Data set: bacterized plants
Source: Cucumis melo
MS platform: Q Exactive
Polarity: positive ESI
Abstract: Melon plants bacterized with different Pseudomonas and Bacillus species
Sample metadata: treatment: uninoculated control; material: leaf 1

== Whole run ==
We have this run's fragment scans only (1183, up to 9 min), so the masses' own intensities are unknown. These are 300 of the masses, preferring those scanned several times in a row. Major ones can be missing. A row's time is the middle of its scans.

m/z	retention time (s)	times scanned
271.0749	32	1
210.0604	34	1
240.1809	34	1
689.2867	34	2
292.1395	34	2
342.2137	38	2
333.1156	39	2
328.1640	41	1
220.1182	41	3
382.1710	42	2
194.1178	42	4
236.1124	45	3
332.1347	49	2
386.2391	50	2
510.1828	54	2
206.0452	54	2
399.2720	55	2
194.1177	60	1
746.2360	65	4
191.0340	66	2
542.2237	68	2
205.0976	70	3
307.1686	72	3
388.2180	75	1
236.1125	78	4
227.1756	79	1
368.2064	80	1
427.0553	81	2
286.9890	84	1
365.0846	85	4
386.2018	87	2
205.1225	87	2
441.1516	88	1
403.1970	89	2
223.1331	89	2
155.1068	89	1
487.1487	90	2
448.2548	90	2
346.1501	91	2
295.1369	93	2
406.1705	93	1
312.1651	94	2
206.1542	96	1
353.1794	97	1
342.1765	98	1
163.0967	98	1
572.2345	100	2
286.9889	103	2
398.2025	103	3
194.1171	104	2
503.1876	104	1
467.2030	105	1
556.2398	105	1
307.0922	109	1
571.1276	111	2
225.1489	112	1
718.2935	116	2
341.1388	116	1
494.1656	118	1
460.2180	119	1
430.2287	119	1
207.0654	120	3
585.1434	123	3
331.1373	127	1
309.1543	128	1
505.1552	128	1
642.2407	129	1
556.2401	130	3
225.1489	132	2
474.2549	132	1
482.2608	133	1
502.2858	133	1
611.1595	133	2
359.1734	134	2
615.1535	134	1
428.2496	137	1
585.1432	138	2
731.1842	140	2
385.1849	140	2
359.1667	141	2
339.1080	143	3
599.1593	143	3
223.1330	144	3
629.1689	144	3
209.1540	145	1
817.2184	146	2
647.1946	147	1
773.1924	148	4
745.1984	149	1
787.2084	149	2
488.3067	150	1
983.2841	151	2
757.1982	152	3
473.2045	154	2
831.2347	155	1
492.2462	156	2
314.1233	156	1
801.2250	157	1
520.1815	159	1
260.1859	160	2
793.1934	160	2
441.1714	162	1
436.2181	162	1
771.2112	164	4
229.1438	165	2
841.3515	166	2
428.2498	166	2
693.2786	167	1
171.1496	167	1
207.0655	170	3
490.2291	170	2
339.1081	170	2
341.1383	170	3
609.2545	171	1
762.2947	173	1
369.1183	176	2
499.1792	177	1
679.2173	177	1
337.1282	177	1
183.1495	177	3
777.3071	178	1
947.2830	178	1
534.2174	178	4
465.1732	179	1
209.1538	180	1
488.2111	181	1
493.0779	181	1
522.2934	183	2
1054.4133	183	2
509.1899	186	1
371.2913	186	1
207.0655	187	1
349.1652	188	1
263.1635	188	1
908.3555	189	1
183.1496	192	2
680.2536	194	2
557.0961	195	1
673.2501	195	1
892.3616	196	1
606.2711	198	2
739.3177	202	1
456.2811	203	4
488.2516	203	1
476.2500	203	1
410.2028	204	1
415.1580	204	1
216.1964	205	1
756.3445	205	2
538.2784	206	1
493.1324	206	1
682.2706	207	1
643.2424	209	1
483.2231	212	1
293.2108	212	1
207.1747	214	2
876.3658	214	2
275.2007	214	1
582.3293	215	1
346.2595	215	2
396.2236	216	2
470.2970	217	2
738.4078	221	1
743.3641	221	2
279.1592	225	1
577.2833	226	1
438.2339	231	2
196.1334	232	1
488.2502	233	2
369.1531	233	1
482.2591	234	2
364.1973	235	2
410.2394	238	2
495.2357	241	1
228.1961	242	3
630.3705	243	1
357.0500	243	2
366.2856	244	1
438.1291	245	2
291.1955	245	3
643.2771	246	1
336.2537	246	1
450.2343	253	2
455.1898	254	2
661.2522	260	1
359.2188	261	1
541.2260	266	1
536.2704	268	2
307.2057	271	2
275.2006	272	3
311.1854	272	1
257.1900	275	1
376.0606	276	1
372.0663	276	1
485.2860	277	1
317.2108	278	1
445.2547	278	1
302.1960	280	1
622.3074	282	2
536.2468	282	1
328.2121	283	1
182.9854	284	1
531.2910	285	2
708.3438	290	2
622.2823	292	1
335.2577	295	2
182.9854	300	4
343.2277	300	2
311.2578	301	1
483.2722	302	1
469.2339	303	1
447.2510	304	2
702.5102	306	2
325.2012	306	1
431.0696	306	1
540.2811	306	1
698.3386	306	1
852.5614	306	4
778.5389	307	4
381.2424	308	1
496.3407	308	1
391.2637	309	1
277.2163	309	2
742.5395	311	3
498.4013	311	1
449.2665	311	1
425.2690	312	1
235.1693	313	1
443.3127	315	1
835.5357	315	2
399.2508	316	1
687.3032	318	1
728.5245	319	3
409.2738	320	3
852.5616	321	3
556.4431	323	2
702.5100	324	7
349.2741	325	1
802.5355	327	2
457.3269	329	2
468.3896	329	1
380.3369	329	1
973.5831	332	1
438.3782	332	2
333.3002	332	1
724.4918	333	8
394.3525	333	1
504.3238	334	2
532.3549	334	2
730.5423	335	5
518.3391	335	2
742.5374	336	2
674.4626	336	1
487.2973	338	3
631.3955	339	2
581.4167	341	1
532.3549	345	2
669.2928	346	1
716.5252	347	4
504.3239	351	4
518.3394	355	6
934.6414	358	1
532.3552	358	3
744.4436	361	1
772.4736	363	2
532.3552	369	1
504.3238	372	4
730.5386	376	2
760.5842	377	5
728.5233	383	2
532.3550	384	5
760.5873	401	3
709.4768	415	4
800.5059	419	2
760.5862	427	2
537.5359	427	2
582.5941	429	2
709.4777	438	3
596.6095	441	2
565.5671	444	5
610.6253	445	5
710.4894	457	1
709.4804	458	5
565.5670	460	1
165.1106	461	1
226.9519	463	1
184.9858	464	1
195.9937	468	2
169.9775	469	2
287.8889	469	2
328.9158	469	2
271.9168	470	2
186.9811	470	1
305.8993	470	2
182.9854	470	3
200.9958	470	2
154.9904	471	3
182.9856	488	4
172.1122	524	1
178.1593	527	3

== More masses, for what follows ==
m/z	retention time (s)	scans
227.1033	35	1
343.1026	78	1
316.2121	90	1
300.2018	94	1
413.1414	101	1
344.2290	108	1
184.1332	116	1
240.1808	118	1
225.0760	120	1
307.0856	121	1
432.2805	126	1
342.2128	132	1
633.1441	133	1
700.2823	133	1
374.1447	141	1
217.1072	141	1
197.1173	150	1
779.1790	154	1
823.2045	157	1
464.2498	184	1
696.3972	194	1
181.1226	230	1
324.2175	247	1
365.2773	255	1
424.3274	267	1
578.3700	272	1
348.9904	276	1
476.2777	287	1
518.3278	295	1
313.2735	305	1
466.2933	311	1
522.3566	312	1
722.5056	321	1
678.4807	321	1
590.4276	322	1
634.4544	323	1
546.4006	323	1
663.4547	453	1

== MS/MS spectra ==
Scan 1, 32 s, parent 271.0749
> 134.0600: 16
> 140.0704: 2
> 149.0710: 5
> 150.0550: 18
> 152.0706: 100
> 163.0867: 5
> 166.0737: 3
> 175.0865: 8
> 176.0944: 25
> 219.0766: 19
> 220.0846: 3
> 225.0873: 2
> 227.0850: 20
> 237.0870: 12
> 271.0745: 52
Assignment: Losses from the precursor: H2S to 237.0870, CO2 to 227.0850. [M+H]+ of C11H14N2O4S; best candidate, uncertain: Cc1ncc(CO)c(C2NC(C(=O)O)CS2)c1O. Class: Carboxylic acids and derivatives.
Possible structures for C11H14N2O4S [M+H]+ (probability):
  Cc1ncc(CO)c(C2NC(C(=O)O)CS2)c1O 0.55
  Cc1ncc(CO)c(C=NC(CS)C(=O)O)c1O (in silico) 0.07
  not listed 0.38

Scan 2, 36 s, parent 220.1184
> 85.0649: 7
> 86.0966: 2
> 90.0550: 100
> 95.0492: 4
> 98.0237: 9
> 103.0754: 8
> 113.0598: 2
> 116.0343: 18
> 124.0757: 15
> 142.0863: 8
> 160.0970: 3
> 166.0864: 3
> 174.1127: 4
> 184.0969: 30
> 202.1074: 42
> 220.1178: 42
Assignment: The precursor loses H2O (water) to 202.1074, H4O2 (two waters) to 184.0969. C9H17NO5, seen as [M+H]+. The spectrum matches pantothenic acid, C(CNC(=O)C(O)C(C)(C)CO)C(=O)O (MSI level 2).

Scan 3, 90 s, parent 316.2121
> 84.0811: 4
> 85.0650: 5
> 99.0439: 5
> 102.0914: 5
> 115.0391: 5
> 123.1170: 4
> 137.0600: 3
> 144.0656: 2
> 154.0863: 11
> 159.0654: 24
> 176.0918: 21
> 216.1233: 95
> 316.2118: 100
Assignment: [M+H]+ of C16H29NO5; best candidate, uncertain: COC(=O)CCC(=O)OCCN1C(C)(C)CC(O)CC1(C)C.
Possible structures for C16H29NO5 [M+H]+ (probability):
  COC(=O)CCC(=O)OCCN1C(C)(C)CC(O)CC1(C)C 0.66
  C=C(CC(=O)OC)OOCCN1C(C)(C)CC(O)CC1(C)C 0.06
  COC(=O)CCC(=O)OCCN1C(C)(C)CCC(O)C1(C)C 0.03
  not listed 0.25

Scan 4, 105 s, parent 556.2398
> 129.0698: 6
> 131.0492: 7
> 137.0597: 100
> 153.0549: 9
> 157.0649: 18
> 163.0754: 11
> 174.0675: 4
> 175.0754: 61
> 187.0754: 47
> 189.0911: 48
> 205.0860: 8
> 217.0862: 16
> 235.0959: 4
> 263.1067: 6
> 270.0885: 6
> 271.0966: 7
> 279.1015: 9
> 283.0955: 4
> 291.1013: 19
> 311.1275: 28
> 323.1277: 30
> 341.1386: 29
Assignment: Assigned product ions: 291.1013 C19H15O3+, 189.0911 C12H13O2+, 187.0754 C12H11O2+, 175.0754 C11H11O2+, 157.0649 C11H9O+, 137.0597 C8H9O2+. C26H34O12, [M+NH4]+, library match (level 2). SMILES COc1cc(C(O)C2COC(c3ccc(OC4OC(CO)C(O)C(O)C4O)c(OC)c3)C2CO)ccc1O Stereochemistry is not determined.

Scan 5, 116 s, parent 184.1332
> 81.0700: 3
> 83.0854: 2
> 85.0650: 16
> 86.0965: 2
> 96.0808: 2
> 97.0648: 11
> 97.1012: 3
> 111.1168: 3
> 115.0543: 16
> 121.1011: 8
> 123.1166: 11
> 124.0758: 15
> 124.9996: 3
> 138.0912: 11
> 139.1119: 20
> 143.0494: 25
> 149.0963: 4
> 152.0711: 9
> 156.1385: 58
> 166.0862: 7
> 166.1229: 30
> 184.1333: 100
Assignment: Losses from the precursor: H2O to 166.1229, CO to 156.1385, CH3NO to 139.1119, C2H6O to 138.0912. Likely Methyprylon, CCC1(CC)C(=O)NCC(C)C1=O (C10H17NO2, [M+H]+).
Possible structures for C10H17NO2 [M+H]+ (probability):
  Methyprylon, CCC1(CC)C(=O)NCC(C)C1=O 0.87
  not listed 0.13

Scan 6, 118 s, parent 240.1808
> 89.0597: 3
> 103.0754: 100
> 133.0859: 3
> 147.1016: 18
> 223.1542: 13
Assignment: Fragment formulas: 223.1542 C10H23O5+, 147.1016 C7H15O3+, 103.0754 C5H11O2+. [M+NH4]+ of C10H22O5: Tetraglyme, COCCOCCOCCOCCOC.
Possible structures for C10H22O5 [M+NH4]+ (probability):
  Tetraglyme, COCCOCCOCCOCCOC 0.97
  not listed 0.03

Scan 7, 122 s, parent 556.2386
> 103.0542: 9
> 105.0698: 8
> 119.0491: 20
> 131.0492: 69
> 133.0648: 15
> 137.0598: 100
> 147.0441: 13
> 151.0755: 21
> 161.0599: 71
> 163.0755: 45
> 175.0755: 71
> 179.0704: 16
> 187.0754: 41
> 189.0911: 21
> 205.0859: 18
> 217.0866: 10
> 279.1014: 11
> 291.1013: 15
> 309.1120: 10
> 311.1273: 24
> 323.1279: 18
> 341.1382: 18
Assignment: Peaks explained: 175.0755 C11H11O2+, 161.0599 C10H9O2+, 137.0598 C8H9O2+. [M+NH4]+ of C26H34O12; a weak lead is COc1cc(C(OC2OC(CO)C(O)C(O)C2O)C(CO)Oc2ccc(C=CCO)cc2OC)ccc1O or something close to it.

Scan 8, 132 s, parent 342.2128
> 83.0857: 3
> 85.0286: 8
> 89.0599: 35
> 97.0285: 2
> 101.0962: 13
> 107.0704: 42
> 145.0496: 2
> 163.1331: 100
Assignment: Peaks explained: 163.1331 C8H19O3+, 107.0704 C4H11O3+, 89.0599 C4H9O2+. [M+NH4]+ of C14H28O8; probably CCCCOCCOCCOC1OC(CO)C(O)C(O)C1O or a near isomer.

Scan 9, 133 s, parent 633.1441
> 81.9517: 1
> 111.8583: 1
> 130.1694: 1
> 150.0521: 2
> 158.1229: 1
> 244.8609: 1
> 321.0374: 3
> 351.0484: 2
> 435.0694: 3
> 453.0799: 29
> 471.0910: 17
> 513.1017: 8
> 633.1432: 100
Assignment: Losses from the precursor: C6H10O5 to 471.0910, C6H12O6 to 453.0799. Peaks explained: 453.0799 C21H18NaO10+, 435.0694 C21H16NaO9+, 351.0484 C17H12NaO7+, 321.0374 C16H10NaO6+. [M+Na]+ of C27H30O16; a weak lead is Lutonarin, O=c1cc(-c2ccc(O)c(O)c2)oc2cc(OC3OC(CO)C(O)C(O)C3O)c(C3OC(CO)C(O)C(O)C3O)c(O)c12 or something close to it.
Possible structures for C27H30O16 [M+Na]+ (probability):
  Lutonarin, O=c1cc(-c2ccc(O)c(O)c2)oc2cc(OC3OC(CO)C(O)C(O)C3O)c(C3OC(CO)C(O)C(O)C3O)c(O)c12 0.20
  Meloside L, O=c1cc(-c2ccc(O)c(O)c2)oc2cc(O)c(C3OC(CO)C(O)C(O)C3OC3OC(CO)C(O)C(O)C3O)c(O)c12 0.06
  2''-O-Galactopyranosylorientin, O=c1cc(-c2ccc(O)c(O)c2)oc2c(C3OC(CO)C(O)C(O)C3OC3OC(CO)C(O)C(O)C3O)c(O)cc(O)c12 0.04
  not listed 0.70

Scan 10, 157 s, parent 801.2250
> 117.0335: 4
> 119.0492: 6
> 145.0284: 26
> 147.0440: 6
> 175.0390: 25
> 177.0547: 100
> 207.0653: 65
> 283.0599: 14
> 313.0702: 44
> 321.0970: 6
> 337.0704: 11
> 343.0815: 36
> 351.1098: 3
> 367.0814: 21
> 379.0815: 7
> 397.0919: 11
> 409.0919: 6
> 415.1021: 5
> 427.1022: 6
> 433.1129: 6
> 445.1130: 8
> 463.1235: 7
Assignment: [M+H]+ of C38H40O19; a weak lead is 6'''-O-Sinapoylsaponarin, COc1cc(C=CC(=O)OCC2OC(Oc3cc4oc(-c5ccc(O)cc5)cc(=O)c4c(O)c3C3OC(CO)C(O)C(O)C3O)C(O)C(O)C2O)cc(OC)c1O or something close to it.
Possible structures for C38H40O19 [M+H]+ (probability):
  6'''-O-Sinapoylsaponarin, COc1cc(C=CC(=O)OCC2OC(Oc3cc4oc(-c5ccc(O)cc5)cc(=O)c4c(O)c3C3OC(CO)C(O)C(O)C3O)C(O)C(O)C2O)cc(OC)c1O 0.14
  2''-O-(6-sinapoylglucosyl)isovitexin, COc1cc(C=CC(=O)OCC2OC(OC3C(c4c(O)cc5oc(-c6ccc(O)cc6)cc(=O)c5c4O)OC(CO)C(O)C3O)C(O)C(O)C2O)cc(OC)c1O 0.09
  not listed 0.77

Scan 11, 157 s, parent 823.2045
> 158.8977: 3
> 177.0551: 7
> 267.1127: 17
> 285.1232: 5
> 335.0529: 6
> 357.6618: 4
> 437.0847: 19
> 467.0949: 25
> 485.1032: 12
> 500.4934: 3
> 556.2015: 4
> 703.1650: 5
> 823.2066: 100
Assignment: Comes out with scan 10, and together they fit one molecule, C38H40O19, as [M+H]+ there and [M+Na]+ here. From this scan alone: [M+Na]+ of C38H40O19; a weak lead is 2''-O-(6-sinapoylglucosyl)isovitexin, COc1cc(C=CC(=O)OCC2OC(OC3C(c4c(O)cc5oc(-c6ccc(O)cc6)cc(=O)c5c4O)OC(CO)C(O)C3O)C(O)C(O)C2O)cc(OC)c1O or something close to it. Class: Flavonoids.

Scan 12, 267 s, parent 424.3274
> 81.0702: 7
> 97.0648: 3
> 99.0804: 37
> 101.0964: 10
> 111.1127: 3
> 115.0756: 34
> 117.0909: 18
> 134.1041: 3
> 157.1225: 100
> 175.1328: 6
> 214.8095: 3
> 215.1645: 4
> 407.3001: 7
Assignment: [M+NH4]+ of C21H42O7; best candidate, uncertain: C=CCOCC(C)OCC(C)OCC(C)OCC(C)OCC(C)OCC(C)O.
Possible structures for C21H42O7 [M+NH4]+ (probability):
  C=CCOCC(C)OCC(C)OCC(C)OCC(C)OCC(C)OCC(C)O 0.63
  not listed 0.37

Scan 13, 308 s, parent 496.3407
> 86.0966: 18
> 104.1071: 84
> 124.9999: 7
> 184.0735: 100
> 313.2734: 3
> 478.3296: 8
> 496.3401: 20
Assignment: LPC 16:0, C24H50NO7P, [M+H]+; lysophosphatidylcholine by its class-specific fragments.

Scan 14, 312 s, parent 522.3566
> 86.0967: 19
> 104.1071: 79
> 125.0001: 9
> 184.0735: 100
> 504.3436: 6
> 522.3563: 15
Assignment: Level 3: LPC 18:1 | C26H52NO7P | [M+H]+. The chain is known only by its carbons and double bonds.

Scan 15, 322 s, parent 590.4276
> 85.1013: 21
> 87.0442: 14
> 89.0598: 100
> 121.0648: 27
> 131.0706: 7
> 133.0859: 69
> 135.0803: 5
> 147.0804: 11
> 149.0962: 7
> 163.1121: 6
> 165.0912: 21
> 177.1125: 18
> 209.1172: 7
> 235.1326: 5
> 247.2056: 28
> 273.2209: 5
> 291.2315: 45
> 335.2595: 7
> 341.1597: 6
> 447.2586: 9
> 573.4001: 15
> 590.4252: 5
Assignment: Losses from the precursor: NH3 to 573.4001. [M+NH4]+ of C31H56O9; a weak lead is CCCCCCCCCc1ccc(OCCOCCOCCOCCOCCOCCOCCOCCO)cc1 or something close to it.
Possible structures for C31H56O9 [M+NH4]+ (probability):
  CCCCCCCCCc1ccc(OCCOCCOCCOCCOCCOCCOCCOCCO)cc1 0.30
  CCCCCCC(C)(C)c1ccc(OCCOCCOCCOCCOCCOCCOCCOCCO)cc1 0.20
  not listed 0.50

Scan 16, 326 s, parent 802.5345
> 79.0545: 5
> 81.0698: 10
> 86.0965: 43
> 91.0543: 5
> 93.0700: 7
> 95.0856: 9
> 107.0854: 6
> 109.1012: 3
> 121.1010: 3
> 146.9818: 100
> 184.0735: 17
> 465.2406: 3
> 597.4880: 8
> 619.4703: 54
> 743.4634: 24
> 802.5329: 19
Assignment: Lipid PC 36:5 (C44H78NO8P, [M+Na]+); chains and positions are not fixed.

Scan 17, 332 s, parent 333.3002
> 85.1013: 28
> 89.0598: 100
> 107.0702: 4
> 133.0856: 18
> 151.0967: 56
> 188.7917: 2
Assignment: Fragment formulas: 151.0967 C6H15O4+, 107.0702 C4H11O3+, 85.1013 C6H13+. [M+H]+ of C19H40O4; a weak lead is 2-[2-(2-tridecoxyethoxy)ethoxy]ethanol, CCCCCCCCCCCCCOCCOCCOCCO or something close to it. Class: Organooxygen compounds.

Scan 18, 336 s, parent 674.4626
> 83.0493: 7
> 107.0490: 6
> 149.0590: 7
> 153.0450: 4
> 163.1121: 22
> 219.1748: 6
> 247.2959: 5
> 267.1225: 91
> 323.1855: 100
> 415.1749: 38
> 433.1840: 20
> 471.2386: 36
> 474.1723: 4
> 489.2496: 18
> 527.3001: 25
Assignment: Likely CC(C)(C)c1cc(CCC(=O)OCC(CO)(CO)COC(=O)CCc2cc(C(C)(C)C)c(O)c(C(C)(C)C)c2)cc(C(C)(C)C)c1O (C39H60O8, [M+NH4]+).
Possible structures for C39H60O8 [M+NH4]+ (probability):
  CC(C)(C)c1cc(CCC(=O)OCC(CO)(CO)COC(=O)CCc2cc(C(C)(C)C)c(O)c(C(C)(C)C)c2)cc(C(C)(C)C)c1O 0.77
  not listed 0.23

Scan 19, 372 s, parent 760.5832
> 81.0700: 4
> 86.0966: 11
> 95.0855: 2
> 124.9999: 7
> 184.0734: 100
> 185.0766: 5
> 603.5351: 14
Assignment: Fragment formulas: 603.5351 C39H71O4+, 184.0734 C5H15NO4P+, 124.9999 C2H6O4P+, 86.0966 C5H12N+. phosphatidylcholine; PC 34:1; C42H82NO8P; [M+H]+.

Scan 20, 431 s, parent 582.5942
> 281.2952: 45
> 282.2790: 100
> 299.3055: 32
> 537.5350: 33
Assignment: Losses from the precursor: C2H7N to 537.5350. [M+NH4]+ of C36H72N2O2; a weak lead is N-[2-(hexadecanoylamino)ethyl]octadecanamide, CCCCCCCCCCCCCCCCCC(=O)NCCNC(=O)CCCCCCCCCCCCCCC or something close to it.

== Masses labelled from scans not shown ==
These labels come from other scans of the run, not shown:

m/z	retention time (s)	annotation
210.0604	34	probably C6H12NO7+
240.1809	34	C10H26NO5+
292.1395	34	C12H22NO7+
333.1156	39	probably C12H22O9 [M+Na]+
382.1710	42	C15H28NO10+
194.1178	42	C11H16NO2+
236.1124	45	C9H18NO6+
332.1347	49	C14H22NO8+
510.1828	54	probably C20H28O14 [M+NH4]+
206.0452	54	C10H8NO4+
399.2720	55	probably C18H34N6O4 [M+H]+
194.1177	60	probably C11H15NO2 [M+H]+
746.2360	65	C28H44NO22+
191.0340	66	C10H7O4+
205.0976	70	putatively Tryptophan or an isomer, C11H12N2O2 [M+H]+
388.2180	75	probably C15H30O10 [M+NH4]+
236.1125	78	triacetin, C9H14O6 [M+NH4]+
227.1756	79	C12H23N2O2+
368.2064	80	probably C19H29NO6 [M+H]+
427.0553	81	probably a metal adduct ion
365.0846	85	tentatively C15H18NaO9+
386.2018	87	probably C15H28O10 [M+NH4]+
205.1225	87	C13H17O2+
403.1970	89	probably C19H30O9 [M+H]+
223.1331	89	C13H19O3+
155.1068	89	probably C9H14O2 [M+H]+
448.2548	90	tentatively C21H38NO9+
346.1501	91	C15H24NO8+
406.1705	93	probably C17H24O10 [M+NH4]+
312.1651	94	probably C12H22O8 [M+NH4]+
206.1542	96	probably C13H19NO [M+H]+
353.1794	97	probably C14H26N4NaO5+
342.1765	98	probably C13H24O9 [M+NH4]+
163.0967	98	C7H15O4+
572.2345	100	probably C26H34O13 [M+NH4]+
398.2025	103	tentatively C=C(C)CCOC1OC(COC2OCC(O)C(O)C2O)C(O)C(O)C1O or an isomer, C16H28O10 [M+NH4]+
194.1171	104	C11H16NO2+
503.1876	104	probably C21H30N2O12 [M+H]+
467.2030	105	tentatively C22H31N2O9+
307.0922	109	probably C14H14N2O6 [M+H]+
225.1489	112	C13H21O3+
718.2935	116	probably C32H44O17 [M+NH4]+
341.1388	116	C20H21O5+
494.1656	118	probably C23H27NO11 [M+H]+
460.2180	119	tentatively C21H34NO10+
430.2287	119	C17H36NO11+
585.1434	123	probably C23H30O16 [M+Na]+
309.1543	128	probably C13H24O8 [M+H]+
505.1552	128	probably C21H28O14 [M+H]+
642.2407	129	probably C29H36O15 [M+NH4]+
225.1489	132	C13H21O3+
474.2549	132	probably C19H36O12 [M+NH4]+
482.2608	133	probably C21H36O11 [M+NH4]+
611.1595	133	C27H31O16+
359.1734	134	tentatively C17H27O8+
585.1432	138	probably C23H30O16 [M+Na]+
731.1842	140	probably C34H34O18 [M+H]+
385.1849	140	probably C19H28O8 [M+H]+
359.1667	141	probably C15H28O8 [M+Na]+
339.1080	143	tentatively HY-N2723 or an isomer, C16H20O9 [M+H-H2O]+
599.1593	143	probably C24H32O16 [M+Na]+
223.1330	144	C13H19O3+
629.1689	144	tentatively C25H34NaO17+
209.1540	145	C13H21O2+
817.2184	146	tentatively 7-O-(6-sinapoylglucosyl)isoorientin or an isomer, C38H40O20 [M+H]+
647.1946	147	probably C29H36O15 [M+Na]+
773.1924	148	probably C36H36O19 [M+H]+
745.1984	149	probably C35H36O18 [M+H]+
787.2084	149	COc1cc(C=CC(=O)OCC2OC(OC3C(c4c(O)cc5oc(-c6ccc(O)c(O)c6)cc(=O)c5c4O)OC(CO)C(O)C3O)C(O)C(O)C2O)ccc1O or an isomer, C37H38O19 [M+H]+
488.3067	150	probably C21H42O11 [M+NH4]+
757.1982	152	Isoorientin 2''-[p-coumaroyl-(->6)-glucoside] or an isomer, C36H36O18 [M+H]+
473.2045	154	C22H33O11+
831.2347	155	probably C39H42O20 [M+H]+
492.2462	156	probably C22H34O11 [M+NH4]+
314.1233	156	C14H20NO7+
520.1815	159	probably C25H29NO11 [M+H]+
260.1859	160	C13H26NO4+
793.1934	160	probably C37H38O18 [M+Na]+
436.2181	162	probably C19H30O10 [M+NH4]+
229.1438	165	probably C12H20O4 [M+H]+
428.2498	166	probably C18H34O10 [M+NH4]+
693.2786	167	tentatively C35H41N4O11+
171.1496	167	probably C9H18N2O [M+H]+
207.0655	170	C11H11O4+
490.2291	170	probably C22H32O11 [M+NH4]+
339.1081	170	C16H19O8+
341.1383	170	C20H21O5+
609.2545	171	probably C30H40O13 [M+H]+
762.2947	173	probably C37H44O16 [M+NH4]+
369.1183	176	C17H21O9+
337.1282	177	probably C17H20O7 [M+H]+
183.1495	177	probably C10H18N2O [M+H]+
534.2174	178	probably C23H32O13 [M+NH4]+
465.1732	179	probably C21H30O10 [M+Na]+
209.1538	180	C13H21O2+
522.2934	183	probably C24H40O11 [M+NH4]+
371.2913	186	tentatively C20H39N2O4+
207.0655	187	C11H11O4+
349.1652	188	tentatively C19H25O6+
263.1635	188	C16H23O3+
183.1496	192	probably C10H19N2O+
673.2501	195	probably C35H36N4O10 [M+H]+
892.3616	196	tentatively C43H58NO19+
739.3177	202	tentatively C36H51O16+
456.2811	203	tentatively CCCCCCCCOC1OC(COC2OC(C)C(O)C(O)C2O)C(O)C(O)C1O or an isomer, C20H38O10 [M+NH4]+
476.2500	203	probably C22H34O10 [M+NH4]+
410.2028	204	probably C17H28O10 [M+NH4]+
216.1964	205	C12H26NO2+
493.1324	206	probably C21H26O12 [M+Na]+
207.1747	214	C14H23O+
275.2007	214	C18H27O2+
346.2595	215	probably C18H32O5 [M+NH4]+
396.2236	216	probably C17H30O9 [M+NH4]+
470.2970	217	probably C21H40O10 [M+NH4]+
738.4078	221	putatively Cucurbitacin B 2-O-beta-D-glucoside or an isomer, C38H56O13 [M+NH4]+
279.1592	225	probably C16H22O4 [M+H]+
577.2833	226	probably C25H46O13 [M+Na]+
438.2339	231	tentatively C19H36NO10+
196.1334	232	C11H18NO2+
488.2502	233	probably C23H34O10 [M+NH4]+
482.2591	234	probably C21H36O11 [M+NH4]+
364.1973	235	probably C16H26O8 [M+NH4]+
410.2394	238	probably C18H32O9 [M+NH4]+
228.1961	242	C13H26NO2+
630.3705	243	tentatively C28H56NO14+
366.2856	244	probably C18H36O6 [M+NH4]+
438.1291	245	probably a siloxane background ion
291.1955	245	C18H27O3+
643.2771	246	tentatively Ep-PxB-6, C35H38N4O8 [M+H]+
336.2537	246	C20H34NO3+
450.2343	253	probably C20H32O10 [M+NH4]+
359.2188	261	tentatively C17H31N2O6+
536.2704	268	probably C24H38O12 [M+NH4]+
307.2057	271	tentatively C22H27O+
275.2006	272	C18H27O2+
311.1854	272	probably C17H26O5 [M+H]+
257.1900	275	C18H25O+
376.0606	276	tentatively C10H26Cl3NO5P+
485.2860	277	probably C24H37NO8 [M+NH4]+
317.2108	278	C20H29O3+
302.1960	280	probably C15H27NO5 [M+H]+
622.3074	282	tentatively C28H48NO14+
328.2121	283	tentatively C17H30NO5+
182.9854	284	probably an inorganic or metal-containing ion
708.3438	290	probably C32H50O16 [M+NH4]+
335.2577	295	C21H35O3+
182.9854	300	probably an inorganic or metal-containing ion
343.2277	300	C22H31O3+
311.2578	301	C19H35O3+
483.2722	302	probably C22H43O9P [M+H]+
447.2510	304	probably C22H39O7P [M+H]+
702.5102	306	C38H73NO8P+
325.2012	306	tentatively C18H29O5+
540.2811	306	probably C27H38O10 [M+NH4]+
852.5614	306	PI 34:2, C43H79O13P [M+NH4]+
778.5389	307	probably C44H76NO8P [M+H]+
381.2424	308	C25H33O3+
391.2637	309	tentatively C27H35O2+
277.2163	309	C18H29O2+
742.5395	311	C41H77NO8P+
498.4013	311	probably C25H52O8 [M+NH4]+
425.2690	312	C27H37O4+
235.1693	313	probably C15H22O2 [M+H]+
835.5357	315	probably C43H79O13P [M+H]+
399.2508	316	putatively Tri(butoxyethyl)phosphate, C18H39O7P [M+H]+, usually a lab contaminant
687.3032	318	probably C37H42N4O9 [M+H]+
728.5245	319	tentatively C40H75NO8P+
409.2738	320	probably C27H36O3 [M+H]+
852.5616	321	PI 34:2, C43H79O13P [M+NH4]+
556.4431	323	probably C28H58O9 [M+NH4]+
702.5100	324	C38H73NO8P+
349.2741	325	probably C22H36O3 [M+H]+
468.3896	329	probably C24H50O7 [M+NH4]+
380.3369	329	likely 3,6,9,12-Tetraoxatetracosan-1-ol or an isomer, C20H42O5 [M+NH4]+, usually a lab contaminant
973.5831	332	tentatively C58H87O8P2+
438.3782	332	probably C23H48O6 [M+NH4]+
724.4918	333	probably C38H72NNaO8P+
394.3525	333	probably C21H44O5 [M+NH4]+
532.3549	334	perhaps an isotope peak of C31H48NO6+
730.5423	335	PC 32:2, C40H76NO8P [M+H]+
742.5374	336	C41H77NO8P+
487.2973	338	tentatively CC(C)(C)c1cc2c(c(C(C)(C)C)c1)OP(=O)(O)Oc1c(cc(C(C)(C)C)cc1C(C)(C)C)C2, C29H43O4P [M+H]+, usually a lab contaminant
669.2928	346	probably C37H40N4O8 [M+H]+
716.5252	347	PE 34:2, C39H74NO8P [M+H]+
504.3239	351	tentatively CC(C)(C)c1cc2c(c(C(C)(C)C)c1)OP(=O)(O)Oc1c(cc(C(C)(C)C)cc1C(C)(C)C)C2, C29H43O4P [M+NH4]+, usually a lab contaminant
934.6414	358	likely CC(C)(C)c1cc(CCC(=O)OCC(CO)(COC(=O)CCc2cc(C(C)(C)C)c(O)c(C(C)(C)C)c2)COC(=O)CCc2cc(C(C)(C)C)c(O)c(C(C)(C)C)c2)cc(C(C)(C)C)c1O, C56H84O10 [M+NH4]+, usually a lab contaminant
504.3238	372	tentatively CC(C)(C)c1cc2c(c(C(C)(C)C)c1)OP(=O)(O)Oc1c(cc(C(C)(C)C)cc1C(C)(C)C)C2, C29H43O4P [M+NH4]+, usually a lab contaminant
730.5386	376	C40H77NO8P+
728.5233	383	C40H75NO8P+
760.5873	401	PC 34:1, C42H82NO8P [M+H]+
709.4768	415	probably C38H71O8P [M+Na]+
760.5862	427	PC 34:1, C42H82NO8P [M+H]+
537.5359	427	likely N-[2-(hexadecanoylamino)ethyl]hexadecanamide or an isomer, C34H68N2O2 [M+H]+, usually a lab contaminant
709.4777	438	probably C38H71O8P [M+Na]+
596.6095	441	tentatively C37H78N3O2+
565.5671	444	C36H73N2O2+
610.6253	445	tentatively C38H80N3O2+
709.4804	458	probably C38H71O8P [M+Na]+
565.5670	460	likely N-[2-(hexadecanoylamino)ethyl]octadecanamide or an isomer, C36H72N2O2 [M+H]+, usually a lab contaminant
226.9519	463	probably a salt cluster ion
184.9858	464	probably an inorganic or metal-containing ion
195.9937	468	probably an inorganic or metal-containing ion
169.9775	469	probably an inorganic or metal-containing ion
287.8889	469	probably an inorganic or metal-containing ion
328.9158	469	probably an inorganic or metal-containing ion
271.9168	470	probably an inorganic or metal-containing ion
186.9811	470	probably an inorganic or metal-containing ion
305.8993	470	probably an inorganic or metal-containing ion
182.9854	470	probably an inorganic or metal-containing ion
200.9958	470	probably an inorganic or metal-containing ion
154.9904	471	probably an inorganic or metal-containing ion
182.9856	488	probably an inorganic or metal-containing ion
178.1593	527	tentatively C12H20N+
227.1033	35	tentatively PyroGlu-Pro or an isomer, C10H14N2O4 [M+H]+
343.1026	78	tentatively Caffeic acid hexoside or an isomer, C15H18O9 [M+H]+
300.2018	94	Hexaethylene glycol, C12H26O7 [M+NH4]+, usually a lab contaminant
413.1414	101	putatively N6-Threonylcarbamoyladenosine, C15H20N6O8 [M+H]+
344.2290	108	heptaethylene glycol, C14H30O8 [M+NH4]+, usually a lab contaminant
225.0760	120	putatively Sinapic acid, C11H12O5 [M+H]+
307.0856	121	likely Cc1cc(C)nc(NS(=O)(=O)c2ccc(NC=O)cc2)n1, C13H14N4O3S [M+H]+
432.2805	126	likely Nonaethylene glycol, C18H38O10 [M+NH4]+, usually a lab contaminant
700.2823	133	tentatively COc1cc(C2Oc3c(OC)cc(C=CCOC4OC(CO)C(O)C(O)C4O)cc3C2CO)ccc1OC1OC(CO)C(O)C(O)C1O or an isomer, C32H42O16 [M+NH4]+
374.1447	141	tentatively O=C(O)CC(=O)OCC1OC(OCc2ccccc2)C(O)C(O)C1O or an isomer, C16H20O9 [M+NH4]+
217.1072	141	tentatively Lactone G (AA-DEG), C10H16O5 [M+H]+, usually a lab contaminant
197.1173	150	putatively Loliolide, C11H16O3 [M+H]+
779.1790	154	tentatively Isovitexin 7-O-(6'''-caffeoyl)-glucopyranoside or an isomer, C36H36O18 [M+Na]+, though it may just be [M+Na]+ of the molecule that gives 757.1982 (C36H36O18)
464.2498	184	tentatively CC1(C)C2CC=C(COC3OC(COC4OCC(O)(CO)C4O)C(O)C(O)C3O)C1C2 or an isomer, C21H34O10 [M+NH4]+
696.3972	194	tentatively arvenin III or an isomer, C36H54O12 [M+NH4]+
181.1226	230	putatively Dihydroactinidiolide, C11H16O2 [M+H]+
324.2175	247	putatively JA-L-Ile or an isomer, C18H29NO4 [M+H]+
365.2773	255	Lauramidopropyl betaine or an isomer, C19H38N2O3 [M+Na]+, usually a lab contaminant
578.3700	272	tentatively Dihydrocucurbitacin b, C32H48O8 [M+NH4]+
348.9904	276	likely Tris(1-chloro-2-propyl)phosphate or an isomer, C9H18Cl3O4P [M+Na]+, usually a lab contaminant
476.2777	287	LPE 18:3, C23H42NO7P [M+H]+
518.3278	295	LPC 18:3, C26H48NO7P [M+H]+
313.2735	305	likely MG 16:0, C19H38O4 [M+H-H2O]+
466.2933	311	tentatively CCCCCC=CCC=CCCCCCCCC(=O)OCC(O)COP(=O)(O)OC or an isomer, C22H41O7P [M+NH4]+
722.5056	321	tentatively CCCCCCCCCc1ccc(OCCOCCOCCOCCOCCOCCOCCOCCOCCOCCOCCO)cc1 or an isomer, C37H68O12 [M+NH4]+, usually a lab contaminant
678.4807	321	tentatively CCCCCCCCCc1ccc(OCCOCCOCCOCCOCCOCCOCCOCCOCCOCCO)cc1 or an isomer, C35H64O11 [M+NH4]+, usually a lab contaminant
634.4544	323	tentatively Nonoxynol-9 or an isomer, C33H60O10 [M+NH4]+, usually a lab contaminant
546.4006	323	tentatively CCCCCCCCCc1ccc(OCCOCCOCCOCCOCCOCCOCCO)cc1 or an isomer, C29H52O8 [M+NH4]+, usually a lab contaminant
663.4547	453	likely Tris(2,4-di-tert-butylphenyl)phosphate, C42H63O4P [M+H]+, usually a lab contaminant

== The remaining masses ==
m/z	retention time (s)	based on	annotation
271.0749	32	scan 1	tentatively Cc1ncc(CO)c(C2NC(C(=O)O)CS2)c1O, C11H14N2O4S [M+H]+
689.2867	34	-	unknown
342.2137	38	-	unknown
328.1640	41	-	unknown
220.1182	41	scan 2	putatively pantothenic acid, C9H17NO5 [M+H]+
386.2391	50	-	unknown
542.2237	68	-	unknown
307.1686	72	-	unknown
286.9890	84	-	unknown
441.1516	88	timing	probably [M+K]+ of the molecule that gives 403.1970 (C19H30O9)
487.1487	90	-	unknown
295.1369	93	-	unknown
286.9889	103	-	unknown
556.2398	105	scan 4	putatively COc1cc(C(O)C2COC(c3ccc(OC4OC(CO)C(O)C(O)C4O)c(OC)c3)C2CO)ccc1O or an isomer, C26H34O12 [M+NH4]+
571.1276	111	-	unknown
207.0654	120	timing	probably [M+H-H2O]+ of the molecule that gives 225.0760 (putatively Sinapic acid)
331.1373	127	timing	probably [M+Na]+ of the molecule that gives 309.1543 (C13H24O8)
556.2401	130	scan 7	tentatively COc1cc(C(OC2OC(CO)C(O)C(O)C2O)C(CO)Oc2ccc(C=CCO)cc2OC)ccc1O or an isomer, C26H34O12 [M+NH4]+
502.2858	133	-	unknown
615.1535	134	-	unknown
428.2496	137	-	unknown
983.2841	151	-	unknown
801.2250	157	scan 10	tentatively 6'''-O-Sinapoylsaponarin or an isomer, C38H40O19 [M+H]+
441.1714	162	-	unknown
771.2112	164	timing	probably [M+H]+ of the molecule that gives 793.1934 (C37H38O18)
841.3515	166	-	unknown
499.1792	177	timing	probably [M+H-H2O]+ of the molecule that gives 534.2174 (C23H32O13)
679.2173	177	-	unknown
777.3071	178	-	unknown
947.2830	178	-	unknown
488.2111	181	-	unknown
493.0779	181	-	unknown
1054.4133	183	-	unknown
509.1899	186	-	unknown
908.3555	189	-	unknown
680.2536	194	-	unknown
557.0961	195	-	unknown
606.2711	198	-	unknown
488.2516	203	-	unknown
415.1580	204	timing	probably [M+Na]+ of the molecule that gives 410.2028 (C17H28O10)
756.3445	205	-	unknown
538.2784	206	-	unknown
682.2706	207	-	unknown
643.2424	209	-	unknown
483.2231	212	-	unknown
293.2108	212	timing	probably [M+H-2H2O]+ of the molecule that gives 346.2595 (C18H32O5)
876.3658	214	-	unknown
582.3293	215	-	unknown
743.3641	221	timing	probably [M+Na]+ of the molecule that gives 738.4078 (putatively Cucurbitacin B 2-O-beta-D-glucoside or an isomer)
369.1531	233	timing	probably [M+Na]+ of the molecule that gives 364.1973 (C16H26O8)
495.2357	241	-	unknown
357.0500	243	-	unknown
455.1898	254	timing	probably [M+Na]+ of the molecule that gives 450.2343 (C20H32O10)
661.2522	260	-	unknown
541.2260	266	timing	probably [M+Na]+ of the molecule that gives 536.2704 (C24H38O12)
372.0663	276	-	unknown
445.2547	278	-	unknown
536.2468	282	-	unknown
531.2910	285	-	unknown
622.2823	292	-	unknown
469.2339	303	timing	probably [M+Na]+ of the molecule that gives 447.2510 (C22H39O7P)
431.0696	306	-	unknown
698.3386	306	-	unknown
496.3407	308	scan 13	LPC 16:0, C24H50NO7P [M+H]+
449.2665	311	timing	probably [M+H]+ of the molecule that gives 466.2933 (tentatively CCCCCC=CCC=CCCCCCCCC(=O)OCC(O)COP(=O)(O)OC or an isomer)
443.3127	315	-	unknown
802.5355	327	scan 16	PC 36:5, C44H78NO8P [M+Na]+
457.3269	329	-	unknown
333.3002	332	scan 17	tentatively 2-[2-(2-tridecoxyethoxy)ethoxy]ethanol or an isomer, C19H40O4 [M+H]+, usually a lab contaminant
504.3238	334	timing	probably [M+NH4]+ of the molecule that gives 487.2973 (C29H43O4P), usually a lab contaminant
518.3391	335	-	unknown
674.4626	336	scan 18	likely CC(C)(C)c1cc(CCC(=O)OCC(CO)(CO)COC(=O)CCc2cc(C(C)(C)C)c(O)c(C(C)(C)C)c2)cc(C(C)(C)C)c1O, C39H60O8 [M+NH4]+, usually a lab contaminant
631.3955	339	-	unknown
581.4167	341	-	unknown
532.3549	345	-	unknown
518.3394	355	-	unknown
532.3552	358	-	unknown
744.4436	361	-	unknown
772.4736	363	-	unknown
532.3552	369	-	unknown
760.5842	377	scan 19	PC 34:1, C42H82NO8P [M+H]+
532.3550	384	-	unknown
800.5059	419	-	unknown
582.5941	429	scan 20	tentatively N-[2-(hexadecanoylamino)ethyl]octadecanamide or an isomer, C36H72N2O2 [M+NH4]+, usually a lab contaminant
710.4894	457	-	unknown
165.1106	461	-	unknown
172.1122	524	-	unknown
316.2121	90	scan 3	tentatively COC(=O)CCC(=O)OCCN1C(C)(C)CC(O)CC1(C)C, C16H29NO5 [M+H]+, usually a lab contaminant
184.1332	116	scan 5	likely Methyprylon, C10H17NO2 [M+H]+
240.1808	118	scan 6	Tetraglyme, C10H22O5 [M+NH4]+, usually a lab contaminant
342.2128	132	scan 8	likely CCCCOCCOCCOC1OC(CO)C(O)C(O)C1O or an isomer, C14H28O8 [M+NH4]+, usually a lab contaminant
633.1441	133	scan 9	tentatively Lutonarin or an isomer, C27H30O16 [M+Na]+
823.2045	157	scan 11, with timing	tentatively 2''-O-(6-sinapoylglucosyl)isovitexin or an isomer, C38H40O19 [M+Na]+, though it may just be [M+Na]+ of the molecule that gives 801.2250 (tentatively 6'''-O-Sinapoylsaponarin or an isomer)
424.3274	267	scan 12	tentatively C=CCOCC(C)OCC(C)OCC(C)OCC(C)OCC(C)OCC(C)O, C21H42O7 [M+NH4]+, usually a lab contaminant
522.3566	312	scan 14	LPC 18:1, C26H52NO7P [M+H]+
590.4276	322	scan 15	tentatively CCCCCCCCCc1ccc(OCCOCCOCCOCCOCCOCCOCCOCCO)cc1 or an isomer, C31H56O9 [M+NH4]+, usually a lab contaminant

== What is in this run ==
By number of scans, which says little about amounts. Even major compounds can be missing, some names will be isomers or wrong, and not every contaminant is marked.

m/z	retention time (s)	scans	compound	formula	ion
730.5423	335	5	PC 32:2	C40H76NO8P	[M+H]+
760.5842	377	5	PC 34:1	C42H82NO8P	[M+H]+
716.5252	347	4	PE 34:2	C39H74NO8P	[M+H]+
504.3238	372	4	tentatively CC(C)(C)c1cc2c(c(C(C)(C)C)c1)OP(=O)(O)Oc1c(cc(C(C)(C)C)cc1C(C)(C)C)C2, usually a lab contaminant	C29H43O4P	[M+NH4]+
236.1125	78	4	triacetin	C9H14O6	[M+NH4]+
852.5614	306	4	PI 34:2	C43H79O13P	[M+NH4]+
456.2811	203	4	tentatively CCCCCCCCOC1OC(COC2OC(C)C(O)C(O)C2O)C(O)C(O)C1O or an isomer	C20H38O10	[M+NH4]+
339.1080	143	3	tentatively HY-N2723 or an isomer	C16H20O9	[M+H-H2O]+
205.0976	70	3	putatively Tryptophan or an isomer	C11H12N2O2	[M+H]+
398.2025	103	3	tentatively C=C(C)CCOC1OC(COC2OCC(O)C(O)C2O)C(O)C(O)C1O or an isomer	C16H28O10	[M+NH4]+
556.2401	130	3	tentatively COc1cc(C(OC2OC(CO)C(O)C(O)C2O)C(CO)Oc2ccc(C=CCO)cc2OC)ccc1O or an isomer	C26H34O12	[M+NH4]+
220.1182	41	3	putatively pantothenic acid	C9H17NO5	[M+H]+
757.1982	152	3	Isoorientin 2''-[p-coumaroyl-(->6)-glucoside] or an isomer	C36H36O18	[M+H]+
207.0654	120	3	putatively Sinapic acid	C11H12O5	probably [M+H-H2O]+
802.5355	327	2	PC 36:5	C44H78NO8P	[M+Na]+
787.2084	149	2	COc1cc(C=CC(=O)OCC2OC(OC3C(c4c(O)cc5oc(-c6ccc(O)c(O)c6)cc(=O)c5c4O)OC(CO)C(O)C3O)C(O)C(O)C2O)ccc1O or an isomer	C37H38O19	[M+H]+
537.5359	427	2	likely N-[2-(hexadecanoylamino)ethyl]hexadecanamide or an isomer, usually a lab contaminant	C34H68N2O2	[M+H]+
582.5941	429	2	tentatively N-[2-(hexadecanoylamino)ethyl]octadecanamide or an isomer, usually a lab contaminant	C36H72N2O2	[M+NH4]+
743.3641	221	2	putatively Cucurbitacin B 2-O-beta-D-glucoside or an isomer	C38H56O13	probably [M+Na]+
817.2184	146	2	tentatively 7-O-(6-sinapoylglucosyl)isoorientin or an isomer	C38H40O20	[M+H]+
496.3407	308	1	LPC 16:0	C24H50NO7P	[M+H]+
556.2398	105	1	putatively COc1cc(C(O)C2COC(c3ccc(OC4OC(CO)C(O)C(O)C4O)c(OC)c3)C2CO)ccc1O or an isomer	C26H34O12	[M+NH4]+
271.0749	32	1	tentatively Cc1ncc(CO)c(C2NC(C(=O)O)CS2)c1O	C11H14N2O4S	[M+H]+
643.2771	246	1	tentatively Ep-PxB-6	C35H38N4O8	[M+H]+
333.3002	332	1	tentatively 2-[2-(2-tridecoxyethoxy)ethoxy]ethanol or an isomer, usually a lab contaminant	C19H40O4	[M+H]+
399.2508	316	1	putatively Tri(butoxyethyl)phosphate, usually a lab contaminant	C18H39O7P	[M+H]+
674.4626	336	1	likely CC(C)(C)c1cc(CCC(=O)OCC(CO)(CO)COC(=O)CCc2cc(C(C)(C)C)c(O)c(C(C)(C)C)c2)cc(C(C)(C)C)c1O, usually a lab contaminant	C39H60O8	[M+NH4]+
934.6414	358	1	likely CC(C)(C)c1cc(CCC(=O)OCC(CO)(COC(=O)CCc2cc(C(C)(C)C)c(O)c(C(C)(C)C)c2)COC(=O)CCc2cc(C(C)(C)C)c(O)c(C(C)(C)C)c2)cc(C(C)(C)C)c1O, usually a lab contaminant	C56H84O10	[M+NH4]+
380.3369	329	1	likely 3,6,9,12-Tetraoxatetracosan-1-ol or an isomer, usually a lab contaminant	C20H42O5	[M+NH4]+
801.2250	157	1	tentatively 6'''-O-Sinapoylsaponarin or an isomer	C38H40O19	[M+H]+
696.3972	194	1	tentatively arvenin III or an isomer	C36H54O12	[M+NH4]+
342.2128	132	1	likely CCCCOCCOCCOC1OC(CO)C(O)C(O)C1O or an isomer, usually a lab contaminant	C14H28O8	[M+NH4]+
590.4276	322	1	tentatively CCCCCCCCCc1ccc(OCCOCCOCCOCCOCCOCCOCCOCCO)cc1 or an isomer, usually a lab contaminant	C31H56O9	[M+NH4]+
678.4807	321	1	tentatively CCCCCCCCCc1ccc(OCCOCCOCCOCCOCCOCCOCCOCCOCCOCCO)cc1 or an isomer, usually a lab contaminant	C35H64O11	[M+NH4]+
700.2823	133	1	tentatively COc1cc(C2Oc3c(OC)cc(C=CCOC4OC(CO)C(O)C(O)C4O)cc3C2CO)ccc1OC1OC(CO)C(O)C(O)C1O or an isomer	C32H42O16	[M+NH4]+
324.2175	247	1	putatively JA-L-Ile or an isomer	C18H29NO4	[M+H]+
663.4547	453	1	likely Tris(2,4-di-tert-butylphenyl)phosphate, usually a lab contaminant	C42H63O4P	[M+H]+
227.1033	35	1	tentatively PyroGlu-Pro or an isomer	C10H14N2O4	[M+H]+
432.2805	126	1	likely Nonaethylene glycol, usually a lab contaminant	C18H38O10	[M+NH4]+
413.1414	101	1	putatively N6-Threonylcarbamoyladenosine	C15H20N6O8	[M+H]+
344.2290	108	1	heptaethylene glycol, usually a lab contaminant	C14H30O8	[M+NH4]+
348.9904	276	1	likely Tris(1-chloro-2-propyl)phosphate or an isomer, usually a lab contaminant	C9H18Cl3O4P	[M+Na]+
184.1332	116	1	likely Methyprylon	C10H17NO2	[M+H]+
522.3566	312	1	LPC 18:1	C26H52NO7P	[M+H]+
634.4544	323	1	tentatively Nonoxynol-9 or an isomer, usually a lab contaminant	C33H60O10	[M+NH4]+
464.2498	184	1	tentatively CC1(C)C2CC=C(COC3OC(COC4OCC(O)(CO)C4O)C(O)C(O)C3O)C1C2 or an isomer	C21H34O10	[M+NH4]+
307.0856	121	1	likely Cc1cc(C)nc(NS(=O)(=O)c2ccc(NC=O)cc2)n1	C13H14N4O3S	[M+H]+
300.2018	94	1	Hexaethylene glycol, usually a lab contaminant	C12H26O7	[M+NH4]+
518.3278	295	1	LPC 18:3	C26H48NO7P	[M+H]+
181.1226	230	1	putatively Dihydroactinidiolide	C11H16O2	[M+H]+
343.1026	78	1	tentatively Caffeic acid hexoside or an isomer	C15H18O9	[M+H]+
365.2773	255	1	Lauramidopropyl betaine or an isomer, usually a lab contaminant	C19H38N2O3	[M+Na]+
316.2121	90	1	tentatively COC(=O)CCC(=O)OCCN1C(C)(C)CC(O)CC1(C)C, usually a lab contaminant	C16H29NO5	[M+H]+
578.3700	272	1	tentatively Dihydrocucurbitacin b	C32H48O8	[M+NH4]+
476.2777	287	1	LPE 18:3	C23H42NO7P	[M+H]+
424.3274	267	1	tentatively C=CCOCC(C)OCC(C)OCC(C)OCC(C)OCC(C)OCC(C)O, usually a lab contaminant	C21H42O7	[M+NH4]+
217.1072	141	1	tentatively Lactone G (AA-DEG), usually a lab contaminant	C10H16O5	[M+H]+
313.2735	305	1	likely MG 16:0	C19H38O4	[M+H-H2O]+
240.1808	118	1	Tetraglyme, usually a lab contaminant	C10H22O5	[M+NH4]+
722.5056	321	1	tentatively CCCCCCCCCc1ccc(OCCOCCOCCOCCOCCOCCOCCOCCOCCOCCOCCO)cc1 or an isomer, usually a lab contaminant	C37H68O12	[M+NH4]+
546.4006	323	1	tentatively CCCCCCCCCc1ccc(OCCOCCOCCOCCOCCOCCOCCO)cc1 or an isomer, usually a lab contaminant	C29H52O8	[M+NH4]+
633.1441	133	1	tentatively Lutonarin or an isomer	C27H30O16	[M+Na]+
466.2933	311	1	tentatively CCCCCC=CCC=CCCCCCCCC(=O)OCC(O)COP(=O)(O)OC or an isomer	C22H41O7P	[M+NH4]+
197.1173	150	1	putatively Loliolide	C11H16O3	[M+H]+
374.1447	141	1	tentatively O=C(O)CC(=O)OCC1OC(OCc2ccccc2)C(O)C(O)C1O or an isomer	C16H20O9	[M+NH4]+